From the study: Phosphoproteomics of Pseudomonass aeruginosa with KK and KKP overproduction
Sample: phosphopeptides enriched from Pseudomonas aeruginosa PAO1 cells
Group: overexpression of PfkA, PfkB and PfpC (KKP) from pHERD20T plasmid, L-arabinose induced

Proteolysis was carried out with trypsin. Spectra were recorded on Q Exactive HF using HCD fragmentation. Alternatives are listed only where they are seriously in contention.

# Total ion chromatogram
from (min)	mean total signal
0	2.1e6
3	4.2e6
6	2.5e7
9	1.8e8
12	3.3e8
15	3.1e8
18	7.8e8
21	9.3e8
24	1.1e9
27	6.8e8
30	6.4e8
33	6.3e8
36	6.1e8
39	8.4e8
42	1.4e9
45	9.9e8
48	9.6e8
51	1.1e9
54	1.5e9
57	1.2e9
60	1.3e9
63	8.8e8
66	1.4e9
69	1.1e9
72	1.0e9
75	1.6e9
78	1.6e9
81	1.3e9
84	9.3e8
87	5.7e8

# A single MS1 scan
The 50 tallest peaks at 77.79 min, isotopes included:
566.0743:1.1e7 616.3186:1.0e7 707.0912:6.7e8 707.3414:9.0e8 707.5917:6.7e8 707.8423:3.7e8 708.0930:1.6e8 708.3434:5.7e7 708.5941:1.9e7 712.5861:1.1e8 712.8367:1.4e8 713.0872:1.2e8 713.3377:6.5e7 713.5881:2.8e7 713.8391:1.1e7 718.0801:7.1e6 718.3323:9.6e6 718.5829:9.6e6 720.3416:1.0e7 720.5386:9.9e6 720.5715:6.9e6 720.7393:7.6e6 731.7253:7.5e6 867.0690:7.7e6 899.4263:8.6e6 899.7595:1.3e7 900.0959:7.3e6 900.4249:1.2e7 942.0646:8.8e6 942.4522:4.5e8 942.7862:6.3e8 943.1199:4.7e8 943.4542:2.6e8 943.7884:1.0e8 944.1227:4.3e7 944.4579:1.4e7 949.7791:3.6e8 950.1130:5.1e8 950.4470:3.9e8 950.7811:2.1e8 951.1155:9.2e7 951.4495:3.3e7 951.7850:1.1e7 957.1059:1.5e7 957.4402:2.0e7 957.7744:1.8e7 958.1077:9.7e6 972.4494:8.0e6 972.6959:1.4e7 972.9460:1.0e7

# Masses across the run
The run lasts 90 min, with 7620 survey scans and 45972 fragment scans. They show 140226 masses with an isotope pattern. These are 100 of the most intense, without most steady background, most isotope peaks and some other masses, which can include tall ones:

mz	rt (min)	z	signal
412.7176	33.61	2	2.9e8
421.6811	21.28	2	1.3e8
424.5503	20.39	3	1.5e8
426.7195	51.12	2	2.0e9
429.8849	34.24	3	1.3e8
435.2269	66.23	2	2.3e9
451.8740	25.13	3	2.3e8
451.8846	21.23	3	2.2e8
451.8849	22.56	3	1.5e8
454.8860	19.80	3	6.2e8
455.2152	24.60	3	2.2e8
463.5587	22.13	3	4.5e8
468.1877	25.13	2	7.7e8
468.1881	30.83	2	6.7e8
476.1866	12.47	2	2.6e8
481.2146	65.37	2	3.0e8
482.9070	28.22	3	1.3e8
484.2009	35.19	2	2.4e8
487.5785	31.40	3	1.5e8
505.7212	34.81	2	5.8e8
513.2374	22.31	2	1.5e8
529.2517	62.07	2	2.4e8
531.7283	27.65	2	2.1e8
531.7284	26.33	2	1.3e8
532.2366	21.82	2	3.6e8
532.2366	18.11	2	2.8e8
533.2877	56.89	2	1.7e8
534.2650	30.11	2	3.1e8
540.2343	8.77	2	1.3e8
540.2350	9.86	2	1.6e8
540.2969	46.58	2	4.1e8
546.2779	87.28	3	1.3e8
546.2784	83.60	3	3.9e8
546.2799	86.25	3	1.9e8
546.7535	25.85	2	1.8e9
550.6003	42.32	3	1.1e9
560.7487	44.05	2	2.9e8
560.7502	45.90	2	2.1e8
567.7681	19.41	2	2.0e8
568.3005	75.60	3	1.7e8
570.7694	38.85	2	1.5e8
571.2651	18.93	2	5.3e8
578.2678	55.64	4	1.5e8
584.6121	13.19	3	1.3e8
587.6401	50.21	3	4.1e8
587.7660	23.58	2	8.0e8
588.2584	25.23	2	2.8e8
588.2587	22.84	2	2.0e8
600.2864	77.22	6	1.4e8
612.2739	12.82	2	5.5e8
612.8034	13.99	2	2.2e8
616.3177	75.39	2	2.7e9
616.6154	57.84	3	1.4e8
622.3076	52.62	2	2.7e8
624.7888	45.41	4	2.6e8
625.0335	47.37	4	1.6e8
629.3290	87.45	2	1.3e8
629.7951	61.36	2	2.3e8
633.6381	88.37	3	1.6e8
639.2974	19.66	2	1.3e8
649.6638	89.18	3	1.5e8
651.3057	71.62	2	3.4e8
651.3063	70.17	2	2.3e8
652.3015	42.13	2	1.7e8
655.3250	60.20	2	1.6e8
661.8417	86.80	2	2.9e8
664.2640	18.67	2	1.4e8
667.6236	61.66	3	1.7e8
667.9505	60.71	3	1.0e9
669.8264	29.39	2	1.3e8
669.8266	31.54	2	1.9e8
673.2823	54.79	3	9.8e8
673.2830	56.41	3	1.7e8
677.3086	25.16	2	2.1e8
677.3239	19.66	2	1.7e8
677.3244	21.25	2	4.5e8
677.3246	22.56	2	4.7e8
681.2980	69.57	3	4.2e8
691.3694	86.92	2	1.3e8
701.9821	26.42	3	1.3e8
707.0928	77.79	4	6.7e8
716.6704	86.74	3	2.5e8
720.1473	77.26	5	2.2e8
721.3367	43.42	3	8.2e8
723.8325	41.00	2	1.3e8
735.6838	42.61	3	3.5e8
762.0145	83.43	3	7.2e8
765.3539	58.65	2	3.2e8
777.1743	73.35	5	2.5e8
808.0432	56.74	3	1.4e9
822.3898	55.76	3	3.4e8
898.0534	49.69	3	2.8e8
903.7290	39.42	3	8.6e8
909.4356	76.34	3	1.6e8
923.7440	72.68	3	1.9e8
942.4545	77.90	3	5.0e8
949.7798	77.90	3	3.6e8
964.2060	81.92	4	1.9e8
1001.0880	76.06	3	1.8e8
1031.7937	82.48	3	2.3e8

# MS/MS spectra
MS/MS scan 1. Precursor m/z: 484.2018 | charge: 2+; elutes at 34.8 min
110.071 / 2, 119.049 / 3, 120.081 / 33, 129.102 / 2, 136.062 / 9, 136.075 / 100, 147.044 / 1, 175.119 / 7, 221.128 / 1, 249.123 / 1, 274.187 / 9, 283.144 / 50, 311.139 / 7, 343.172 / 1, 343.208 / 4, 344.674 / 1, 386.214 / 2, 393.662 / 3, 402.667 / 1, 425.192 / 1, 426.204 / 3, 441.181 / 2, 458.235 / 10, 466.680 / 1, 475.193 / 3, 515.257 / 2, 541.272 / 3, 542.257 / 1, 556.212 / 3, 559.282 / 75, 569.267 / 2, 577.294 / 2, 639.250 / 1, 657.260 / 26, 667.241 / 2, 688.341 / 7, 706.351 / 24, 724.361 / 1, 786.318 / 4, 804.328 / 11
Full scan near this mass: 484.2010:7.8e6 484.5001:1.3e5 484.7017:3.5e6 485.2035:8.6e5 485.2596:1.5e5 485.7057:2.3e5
Proposed sequence: YFTDS[Phospho]VR [99%]
Fragment assignments: 120.081 is imm F, 136.075 is imm Y, 175.119 is y1, 221.128 is int. FT-28, 249.123 is int. FT, 274.187 is y2, 283.144 is a2, 311.139 is b2, 343.208 is y3-98, 393.662 is y6-18^2, 402.667 is y6^2, 441.181 is y3, 458.235 is y4-98, 475.193 is precursor-18^2, 556.212 is y4, 559.282 is y5-98, 639.250 is y5-18, 657.260 is y5, 706.351 is y6-98, 786.318 is y6-18, 804.328 is y6

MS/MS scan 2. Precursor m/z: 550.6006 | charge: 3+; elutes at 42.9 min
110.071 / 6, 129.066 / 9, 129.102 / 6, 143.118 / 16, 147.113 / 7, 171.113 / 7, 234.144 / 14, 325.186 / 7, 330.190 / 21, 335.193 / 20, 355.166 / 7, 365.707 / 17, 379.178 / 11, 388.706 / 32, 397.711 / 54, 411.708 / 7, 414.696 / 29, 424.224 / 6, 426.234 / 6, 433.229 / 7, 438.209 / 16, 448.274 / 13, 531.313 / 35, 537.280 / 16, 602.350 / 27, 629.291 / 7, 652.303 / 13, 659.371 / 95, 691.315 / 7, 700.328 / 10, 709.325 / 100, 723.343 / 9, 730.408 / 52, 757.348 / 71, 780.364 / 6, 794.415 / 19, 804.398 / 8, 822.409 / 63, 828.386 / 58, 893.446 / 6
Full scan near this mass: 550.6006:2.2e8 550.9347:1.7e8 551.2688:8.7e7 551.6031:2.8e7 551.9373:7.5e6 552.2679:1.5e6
Proposed sequence: ATHQVDGLAGAT[Phospho]LTSK [98%]
Fragment assignments: 110.071 is imm H, 129.066 is int. AG, 129.102 is y1-18, 143.118 is int. GL-28, 147.113 is y1, 171.113 is int. GL, 234.144 is y2, 330.190 is y7-98^2, 335.193 is y3, 355.166 is b7^2, 365.707 is y8-98^2, 379.178 is y7^2, 411.708 is b8^2, 414.696 is y8^2, 438.209 is b4, 448.274 is y4, 531.313 is y5-98, 537.280 is b5, 602.350 is y6-98, 629.291 is y5, 652.303 is b6, 659.371 is y7-98, 691.315 is b7-18, 700.328 is y6, 709.325 is b7, 730.408 is y8-98, 757.348 is y7, 794.415 is a8, 804.398 is b8-18, 822.409 is b8, 828.386 is y8, 893.446 is b9

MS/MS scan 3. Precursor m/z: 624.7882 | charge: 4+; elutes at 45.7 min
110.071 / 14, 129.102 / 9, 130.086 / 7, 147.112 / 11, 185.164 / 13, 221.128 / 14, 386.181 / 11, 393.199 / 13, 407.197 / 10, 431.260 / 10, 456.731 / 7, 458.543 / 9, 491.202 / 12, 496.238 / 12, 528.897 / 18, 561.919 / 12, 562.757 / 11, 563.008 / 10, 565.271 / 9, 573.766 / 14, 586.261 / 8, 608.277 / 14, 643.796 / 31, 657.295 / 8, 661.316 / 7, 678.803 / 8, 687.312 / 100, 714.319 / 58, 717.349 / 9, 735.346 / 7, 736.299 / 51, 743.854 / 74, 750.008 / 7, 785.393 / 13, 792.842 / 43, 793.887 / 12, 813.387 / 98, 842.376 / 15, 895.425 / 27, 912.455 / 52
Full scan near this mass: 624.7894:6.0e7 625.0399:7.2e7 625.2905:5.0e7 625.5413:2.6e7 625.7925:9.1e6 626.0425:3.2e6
Proposed sequence: TFHAEAGVVISAS[Phospho]HNPHDDNGIK [98%]
Fragment assignments: 110.071 is imm H, 129.102 is y1-18, 130.086 is y1-17, 147.112 is y1, 221.128 is a2, 386.181 is b3, 407.197 is b8^2, 431.260 is y4, 456.731 is b9^2, 491.202 is y13^3, 528.897 is y14^3, 561.919 is y15^3, 562.757 is y21^4, 563.008 is y21^4 isotope, 573.766 is y10^2, 586.261 is b5, 608.277 is y11-98^2, 643.796 is y12-98^2, 657.295 is b6, 661.316 is y6, 687.312 is y13-98^2, 714.319 is b7, 736.299 is y13^2, 743.854 is y14-98^2, 750.008 is y21^3, 785.393 is a8, 792.842 is y14^2, 813.387 is b8, 842.376 is y15^2, 895.425 is y8, 912.455 is b9

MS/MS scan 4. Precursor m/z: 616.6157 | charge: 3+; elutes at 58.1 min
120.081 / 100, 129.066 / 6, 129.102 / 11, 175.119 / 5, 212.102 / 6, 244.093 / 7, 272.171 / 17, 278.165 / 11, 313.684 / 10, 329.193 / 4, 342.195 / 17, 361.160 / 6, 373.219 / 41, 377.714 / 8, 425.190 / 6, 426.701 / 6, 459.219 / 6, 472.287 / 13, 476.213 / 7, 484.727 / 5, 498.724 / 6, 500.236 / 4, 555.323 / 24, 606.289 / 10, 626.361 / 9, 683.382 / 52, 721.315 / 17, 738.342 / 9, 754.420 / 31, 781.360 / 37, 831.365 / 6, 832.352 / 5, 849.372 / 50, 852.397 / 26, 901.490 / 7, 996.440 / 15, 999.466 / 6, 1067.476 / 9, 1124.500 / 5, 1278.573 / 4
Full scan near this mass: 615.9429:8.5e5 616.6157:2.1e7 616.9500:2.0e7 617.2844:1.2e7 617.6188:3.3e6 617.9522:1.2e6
Proposed sequence: KDGGTFDQFAGAT[Phospho]VTPR [99%]
Fragment assignments: 120.081 is imm F, 129.066 is int. AG, 175.119 is y1, 244.093 is int. DQ, 272.171 is y2, 278.165 is y5-98^2, 313.684 is y6-98^2, 342.195 is y7-98^2, 361.160 is b7^2, 373.219 is y3, 377.714 is y8-98^2, 425.190 is b8^2, 426.701 is y8^2, 459.219 is b5, 472.287 is y4, 498.724 is b9^2, 500.236 is y9^2, 555.323 is y5-98, 606.289 is b6, 626.361 is y6-98, 683.382 is y7-98, 721.315 is b7, 754.420 is y8-98, 781.360 is y7, 831.365 is b8-18, 832.352 is b8-17, 849.372 is b8, 852.397 is y8, 901.490 is y9-98, 996.440 is b9, 999.466 is y9, 1067.476 is b10, 1124.500 is b11, 1278.573 is b13-98

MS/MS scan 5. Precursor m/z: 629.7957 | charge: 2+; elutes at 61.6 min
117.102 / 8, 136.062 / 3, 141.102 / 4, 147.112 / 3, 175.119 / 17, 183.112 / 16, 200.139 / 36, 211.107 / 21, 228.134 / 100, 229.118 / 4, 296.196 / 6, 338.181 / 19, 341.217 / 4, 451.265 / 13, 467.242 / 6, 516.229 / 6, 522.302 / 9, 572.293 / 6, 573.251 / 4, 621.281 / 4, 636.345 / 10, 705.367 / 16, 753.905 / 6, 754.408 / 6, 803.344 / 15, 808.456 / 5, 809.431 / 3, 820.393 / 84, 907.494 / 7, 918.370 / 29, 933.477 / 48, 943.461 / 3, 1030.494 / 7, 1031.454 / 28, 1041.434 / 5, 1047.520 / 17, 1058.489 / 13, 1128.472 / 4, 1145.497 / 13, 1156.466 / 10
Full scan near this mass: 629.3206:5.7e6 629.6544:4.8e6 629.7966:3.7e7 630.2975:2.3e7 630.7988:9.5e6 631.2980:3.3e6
Proposed sequence: INIDS[Phospho]NALYR [99%]
Fragment assignments: 175.119 is y1, 200.139 is a2, 211.107 is b2-17, 228.134 is b2, 229.118 is int. ID, 338.181 is y2, 341.217 is b3, 451.265 is y3, 467.242 is y8-98^2, 516.229 is y8^2, 522.302 is y4, 573.251 is y9^2, 621.281 is precursor-17^2, 636.345 is y5, 705.367 is y6-98, 803.344 is y6, 820.393 is y7-98, 918.370 is y7, 933.477 is y8-98, 1031.454 is y8, 1047.520 is y9-98, 1128.472 is y9-17, 1145.497 is y9

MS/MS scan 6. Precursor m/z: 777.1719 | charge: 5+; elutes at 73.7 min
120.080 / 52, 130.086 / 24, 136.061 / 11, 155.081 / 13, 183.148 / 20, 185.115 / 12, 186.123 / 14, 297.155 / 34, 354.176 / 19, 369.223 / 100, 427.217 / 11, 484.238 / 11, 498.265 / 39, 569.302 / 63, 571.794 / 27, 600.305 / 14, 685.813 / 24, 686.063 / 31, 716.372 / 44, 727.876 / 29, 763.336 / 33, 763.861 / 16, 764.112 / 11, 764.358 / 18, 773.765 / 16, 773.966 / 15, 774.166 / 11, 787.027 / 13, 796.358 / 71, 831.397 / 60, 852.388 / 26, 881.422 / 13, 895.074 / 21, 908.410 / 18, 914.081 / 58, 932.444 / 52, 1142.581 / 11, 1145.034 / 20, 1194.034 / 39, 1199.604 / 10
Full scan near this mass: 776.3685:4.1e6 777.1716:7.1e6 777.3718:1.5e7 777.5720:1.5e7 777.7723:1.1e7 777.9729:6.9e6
Proposed sequence: EREYHEDEKT[Phospho]VLLDHQGQVPAQGPLTDFAEPPR [75%] / EREY[Phospho]HEDEKTVLLDHQGQVPAQGPLTDFAEPPR [15%]
The peaks do not settle the modification site.
Fragment assignments, taking the likeliest candidate: 120.080 is imm F, 155.081 is int. GP, 185.115 is y3^2, 297.155 is int. PAQ, 354.176 is int. PAQG, 369.223 is y3, 427.217 is int. PLTD, 498.265 is y4, 569.302 is y5, 571.794 is y10^2, 600.305 is y11^2, 716.372 is y6, 763.336 is b18^3, 773.765 is precursor-17^5, 773.966 is precursor-17^5 isotope, 774.166 is precursor-17^5 2nd isotope, 796.358 is b19^3, 831.397 is y7, 852.388 is b21^3, 895.074 is b22^3, 914.081 is b23^3, 932.444 is y8, 1142.581 is y10, 1194.034 is b19^2, 1199.604 is y11

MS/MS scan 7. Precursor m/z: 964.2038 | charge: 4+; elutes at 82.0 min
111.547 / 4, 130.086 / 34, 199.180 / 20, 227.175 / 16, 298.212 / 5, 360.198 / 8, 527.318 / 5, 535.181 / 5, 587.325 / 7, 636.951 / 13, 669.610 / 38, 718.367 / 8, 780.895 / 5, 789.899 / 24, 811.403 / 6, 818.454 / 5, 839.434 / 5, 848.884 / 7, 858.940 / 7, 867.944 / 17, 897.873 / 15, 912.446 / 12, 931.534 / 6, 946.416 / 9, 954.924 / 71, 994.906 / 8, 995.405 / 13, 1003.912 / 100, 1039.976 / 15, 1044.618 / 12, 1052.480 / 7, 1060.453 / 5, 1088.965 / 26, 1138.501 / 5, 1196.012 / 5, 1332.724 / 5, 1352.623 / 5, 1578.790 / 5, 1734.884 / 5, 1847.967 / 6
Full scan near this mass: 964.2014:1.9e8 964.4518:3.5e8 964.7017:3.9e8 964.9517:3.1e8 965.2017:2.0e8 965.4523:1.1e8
Proposed sequence: LLATQPHGLISGSGMDVGLPDGQMGNS[Phospho]EVGHMNLGAGR [90%]
Fragment assignments: 199.180 is a2, 227.175 is b2, 298.212 is b3, 360.198 is y4, 527.318 is b5, 587.325 is y6, 669.610 is y19^3, 718.367 is y7, 780.895 is b16-18^2, 789.899 is b16^2, 818.454 is b8, 839.434 is b17^2, 848.884 is y17-98^2, 858.940 is b18-18^2, 867.944 is b18^2, 897.873 is y17^2, 912.446 is y9, 931.534 is b9, 954.924 is y19-98^2, 994.906 is y19-18^2, 995.405 is y19-17^2, 1003.912 is y19^2, 1039.976 is y21-98^2, 1044.618 is b10, 1060.453 is y20^2, 1088.965 is y21^2, 1138.501 is y22^2, 1196.012 is y23^2, 1332.724 is b14, 1578.790 is b16, 1734.884 is b18, 1847.967 is b19

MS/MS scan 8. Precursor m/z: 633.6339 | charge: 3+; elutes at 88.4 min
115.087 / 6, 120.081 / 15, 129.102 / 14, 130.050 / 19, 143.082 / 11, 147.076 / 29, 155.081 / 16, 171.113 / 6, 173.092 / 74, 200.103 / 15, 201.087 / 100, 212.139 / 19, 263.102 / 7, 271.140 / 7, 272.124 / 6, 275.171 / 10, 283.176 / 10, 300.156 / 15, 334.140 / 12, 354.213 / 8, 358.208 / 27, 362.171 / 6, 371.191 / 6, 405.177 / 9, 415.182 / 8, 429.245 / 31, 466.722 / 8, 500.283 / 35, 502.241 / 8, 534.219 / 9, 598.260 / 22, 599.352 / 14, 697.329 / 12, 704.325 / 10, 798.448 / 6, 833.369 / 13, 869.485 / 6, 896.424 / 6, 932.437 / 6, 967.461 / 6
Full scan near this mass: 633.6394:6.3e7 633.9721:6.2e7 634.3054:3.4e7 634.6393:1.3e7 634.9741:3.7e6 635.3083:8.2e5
Proposed sequence: AEVDFAAEVAAQVAAT[Phospho]KQ [99%]
Fragment assignments: 115.087 is int. AA-28, 120.081 is imm F, 130.050 is y1-17, 143.082 is int. AA, 147.076 is y1, 171.113 is int. VA, 173.092 is a2, 200.103 is int. AQ, 201.087 is b2, 263.102 is int. DF, 271.140 is int. AAQ, 272.124 is int. AAE, 275.171 is y2, 300.156 is b3, 334.140 is int. DFA, 358.208 is y3-98, 362.171 is int. VDF, 371.191 is int. AAEV, 405.177 is int. DFAA, 415.182 is b4, 429.245 is y4-98, 500.283 is y5-98, 598.260 is y5, 599.352 is y6-98, 697.329 is y6, 704.325 is b7, 798.448 is y8-98, 833.369 is b8, 869.485 is y9-98, 896.424 is y8, 932.437 is b9, 967.461 is y9

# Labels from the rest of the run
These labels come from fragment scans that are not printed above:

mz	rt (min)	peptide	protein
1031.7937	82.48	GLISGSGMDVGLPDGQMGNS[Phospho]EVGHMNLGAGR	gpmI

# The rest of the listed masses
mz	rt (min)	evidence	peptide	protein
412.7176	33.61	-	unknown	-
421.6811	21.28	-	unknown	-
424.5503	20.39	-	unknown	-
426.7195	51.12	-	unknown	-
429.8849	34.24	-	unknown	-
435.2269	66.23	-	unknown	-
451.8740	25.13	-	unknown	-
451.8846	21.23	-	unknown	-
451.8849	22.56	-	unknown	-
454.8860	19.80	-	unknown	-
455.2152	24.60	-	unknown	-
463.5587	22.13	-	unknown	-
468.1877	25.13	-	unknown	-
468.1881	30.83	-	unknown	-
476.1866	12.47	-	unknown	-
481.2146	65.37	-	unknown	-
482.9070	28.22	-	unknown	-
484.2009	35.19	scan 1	YFTDS[Phospho]VR	oprF
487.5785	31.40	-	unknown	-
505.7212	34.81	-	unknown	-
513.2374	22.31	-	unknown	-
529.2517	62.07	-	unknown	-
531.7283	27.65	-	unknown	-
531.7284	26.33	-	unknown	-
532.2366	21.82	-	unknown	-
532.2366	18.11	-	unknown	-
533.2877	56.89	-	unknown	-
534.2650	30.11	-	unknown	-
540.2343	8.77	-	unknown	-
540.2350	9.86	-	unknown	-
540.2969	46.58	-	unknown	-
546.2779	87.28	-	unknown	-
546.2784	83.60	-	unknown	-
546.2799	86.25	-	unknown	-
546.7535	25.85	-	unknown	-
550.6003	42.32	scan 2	ATHQVDGLAGAT[Phospho]LTSK	nqrC
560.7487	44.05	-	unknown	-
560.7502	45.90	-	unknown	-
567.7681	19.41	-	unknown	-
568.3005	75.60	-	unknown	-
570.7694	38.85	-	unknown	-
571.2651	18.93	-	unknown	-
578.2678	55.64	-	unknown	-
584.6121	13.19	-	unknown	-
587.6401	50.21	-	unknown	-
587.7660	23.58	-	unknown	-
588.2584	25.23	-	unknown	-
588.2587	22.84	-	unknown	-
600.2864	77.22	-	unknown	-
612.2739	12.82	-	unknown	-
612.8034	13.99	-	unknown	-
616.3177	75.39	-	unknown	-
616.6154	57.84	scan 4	KDGGTFDQFAGAT[Phospho]VTPR	rnfG
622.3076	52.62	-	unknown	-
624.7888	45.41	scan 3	TFHAEAGVVISAS[Phospho]HNPHDDNGIK	glmM
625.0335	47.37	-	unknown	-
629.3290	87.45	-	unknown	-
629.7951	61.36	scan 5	INIDS[Phospho]NALYR	sucC
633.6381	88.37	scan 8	AEVDFAAEVAAQVAAT[Phospho]KQ	tsf
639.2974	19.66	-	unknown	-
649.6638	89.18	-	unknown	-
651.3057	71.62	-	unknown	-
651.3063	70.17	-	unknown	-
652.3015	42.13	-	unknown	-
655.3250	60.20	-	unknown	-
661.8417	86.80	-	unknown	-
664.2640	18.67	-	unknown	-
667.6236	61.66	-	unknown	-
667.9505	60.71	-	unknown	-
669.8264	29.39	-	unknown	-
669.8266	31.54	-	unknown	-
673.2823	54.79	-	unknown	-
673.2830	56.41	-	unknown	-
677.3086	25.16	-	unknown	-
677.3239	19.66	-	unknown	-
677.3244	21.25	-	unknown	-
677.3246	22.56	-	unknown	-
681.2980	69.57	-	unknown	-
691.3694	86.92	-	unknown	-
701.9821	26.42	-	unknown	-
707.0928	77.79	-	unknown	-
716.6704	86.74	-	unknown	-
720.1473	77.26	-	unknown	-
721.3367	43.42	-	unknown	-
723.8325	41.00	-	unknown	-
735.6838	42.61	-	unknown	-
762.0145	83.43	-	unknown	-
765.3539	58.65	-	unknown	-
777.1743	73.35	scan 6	EREYHEDEKT[Phospho]VLLDHQGQVPAQGPLTDFAEPPR (site uncertain)	Type IV / VI secretion system DotU domain-containing protein (Q9I357)
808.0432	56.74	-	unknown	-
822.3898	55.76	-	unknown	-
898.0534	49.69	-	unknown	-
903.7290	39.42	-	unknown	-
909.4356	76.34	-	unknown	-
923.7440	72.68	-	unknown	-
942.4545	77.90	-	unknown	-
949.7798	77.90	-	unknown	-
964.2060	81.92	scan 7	LLATQPHGLISGSGMDVGLPDGQMGNS[Phospho]EVGHMNLGAGR	gpmI
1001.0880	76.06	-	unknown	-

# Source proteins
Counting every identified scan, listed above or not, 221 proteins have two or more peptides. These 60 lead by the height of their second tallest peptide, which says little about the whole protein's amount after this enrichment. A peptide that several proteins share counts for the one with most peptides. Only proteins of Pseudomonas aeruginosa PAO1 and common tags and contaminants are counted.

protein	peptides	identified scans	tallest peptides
2,3-bisphosphoglycerate-independent phosphoglycerate mutase (gpmI, Q9HU53)	13	108	2.3e8 1.9e8 5.7e7
Type IV / VI secretion system DotU domain-containing protein (PA1668, Q9I357)	13	37	2.5e8 8.4e7 4.8e6
PhoP/Q and low Mg2+ inducible outer membrane protein H1 (oprH, G3XD11)	10	43	1.1e8 7.5e7 1.8e7
Putative 2C-like protein phosphatase (PA4673.14, C6JW52)	22	45	7.9e7 6.0e7 4.1e7
Co-chaperonin GroES (groES, P30720)	7	29	9.9e7 5.6e7 3.8e7
non-specific serine/threonine protein kinase (ppkA, Q9I758)	2	10	8.1e7 4.6e7
Copper transport outer membrane porin OprC (oprC, G3XD89)	6	17	1.2e8 3.7e7 3.4e6
Outer membrane protein OprG (oprG, Q9HWW1)	10	122	6.7e7 2.5e7 1.1e7
Porin D (oprD, P32722)	12	38	2.7e7 2.2e7 1.1e7
Outer membrane porin F (oprF, P13794)	31	94	2.4e8 2.0e7 1.9e7
Lipid A deacylase PagL (pagL, Q9HVD1)	5	14	2.0e7 1.9e7 2.1e6
Na(+)-translocating NADH-quinone reductase subunit C (nqrC, Q9HZK8)	6	90	1.1e9 1.5e7 7.3e6
Large ribosomal subunit protein uL13 (rplM, Q9HVY2)	5	16	1.6e7 1.3e7 5.8e6
DNA-binding protein HU-beta (hupB, P05384)	9	15	2.6e7 1.1e7 1.0e7
Major outer membrane lipoprotein (oprI, P11221)	5	13	1.2e7 1.1e7 3.1e6
Small ribosomal subunit protein bS1 (rpsA, Q9HZ71)	10	22	2.1e7 1.0e7 7.2e6
Small ribosomal subunit protein bS6 (rpsF, Q9HUM9)	5	16	1.7e7 1.0e7 3.5e6
Polyhydroxyalkanoate synthesis protein PhaF (phaF, Q9HUC3)	13	17	1.5e7 9.9e6 4.6e6
Ion-translocating oxidoreductase complex subunit G (rnfG, Q9HYB6)	2	8	1.4e8 9.2e6
Succinate--CoA ligase [ADP-forming] subunit beta (sucC, P53593)	7	16	2.3e8 8.9e6 4.5e6
Potassium-transporting ATPase ATP-binding subunit (kdpB, P57698)	4	12	1.7e7 8.8e6 5.6e6
Probable outer membrane protein (PA1288, Q9I456)	5	7	1.3e7 8.2e6 2.4e6
Chaperonin GroEL (groEL, P30718)	25	37	1.3e7 7.0e6 5.3e6
Glutamine synthetase (glnA, Q9HU65)	3	9	1.1e7 6.8e6 0
B-type flagellin (fliC, P72151)	19	30	7.4e6 6.7e6 4.5e6
Probable cold-shock protein (PA0456, Q9I662)	5	9	9.4e6 6.6e6 2.8e6
GDP-polyphosphate phosphotransferase (ppk2, Q9I6Z1)	6	14	1.7e7 6.3e6 1.1e6
Elongation factor Tu (tufA, P09591)	12	16	6.1e6 6.0e6 4.1e6
Azurin (azu, P00282) (or a close relative)	7	15	1.0e7 5.9e6 4.0e6
MvaT DNA-binding domain-containing protein (PA2667, Q9I0H1)	6	14	1.3e7 5.8e6 2.4e6
AMB antimetabolite synthetase AmbE (ambE, Q9I1H3)	2	4	1.3e7 5.6e6
Nitrogen regulatory protein P-II 2 (glnK, Q9HTR6)	2	3	2.5e7 5.1e6
Elongation factor Ts (tsf, O82851)	9	37	1.6e8 4.9e6 3.8e6
Thioredoxin peroxidase (PA3529, Q9HY81)	6	7	7.6e6 4.9e6 3.0e6
Isocitrate dehydrogenase [NADP] (idh, Q9I0L4)	3	4	4.6e7 4.9e6 8.1e5
Large ribosomal subunit protein uL5 (rplE, Q9HWE7)	8	13	1.3e7 4.8e6 3.4e6
Large ribosomal subunit protein bL32 (rpmF, Q9HZN4)	3	5	1.4e7 4.3e6 2.8e6
PrkA AAA domain-containing protein (PA0588, Q9I5U9)	2	4	1.1e7 4.3e6
Isocitrate dehydrogenase [NADP] (icd, Q02NB5)	8	10	2.8e7 4.0e6 3.5e6
DNA-directed RNA polymerase subunit alpha (rpoA, O52760)	5	9	7.3e6 4.0e6 2.6e6
Alkyl hydroperoxide reductase C (ahpC, Q02UU0)	6	7	4.0e6 3.9e6 2.0e6
Large ribosomal subunit protein uL2 (rplB, Q9HWD8)	4	14	3.1e7 3.8e6 2.0e6
Small ribosomal subunit protein uS10 (rpsJ, Q9HWD4)	3	6	4.9e6 3.7e6 2.5e6
Potassium binding protein Kbp (PA5178, Q9HU11)	4	6	9.9e6 3.6e6 1.0e6
Acyl carrier protein 1 (acpP1, O54439)	4	4	6.2e6 3.6e6 1.3e6
Ornithine carbamoyltransferase, catabolic (arcB, P08308)	16	23	3.4e6 3.3e6 3.0e6
Ribosome hibernation promoting factor (PA4463, Q9HVV5)	5	18	1.8e7 3.3e6 1.3e6
Large ribosomal subunit protein uL6 (rplF, Q9HWF0)	7	9	9.9e6 2.9e6 2.2e6
Nucleoside diphosphate kinase (ndk, Q59636)	7	10	3.6e6 2.8e6 2.0e6
ATP synthase subunit beta (atpD, Q9HT20)	6	9	4.7e6 2.8e6 1.7e6
MvaT (mvaT, Q9HW86)	11	14	2.9e6 2.7e6 1.9e6
Ribonuclease E (rne, Q9HZM8)	6	10	1.3e7 2.7e6 2.1e6
Arginine deiminase (arcA, P13981)	7	7	4.7e6 2.7e6 1.3e6
Probable outer membrane protein (PA2760, Q9I083)	3	6	4.5e6 2.7e6 1.0e6
RoxR (roxR, Q9HVS8)	4	5	3.6e6 2.7e6 9.9e5
Type IV major pilin protein PilA (pilA, P04739)	4	6	2.6e6 2.6e6 2.1e6
UspA domain-containing protein (PA3309, Q9HYT5)	4	5	3.1e6 2.6e6 1.5e6
Selenide, water dikinase (selD, Q9I383)	2	3	1.3e7 2.6e6
Probable ClpA/B protease ATP binding subunit (PA0459, Q9I659)	9	9	1.5e7 2.5e6 1.4e6
Small ribosomal subunit protein uS9 (rpsI, Q9HVY3)	2	6	4.3e6 2.5e6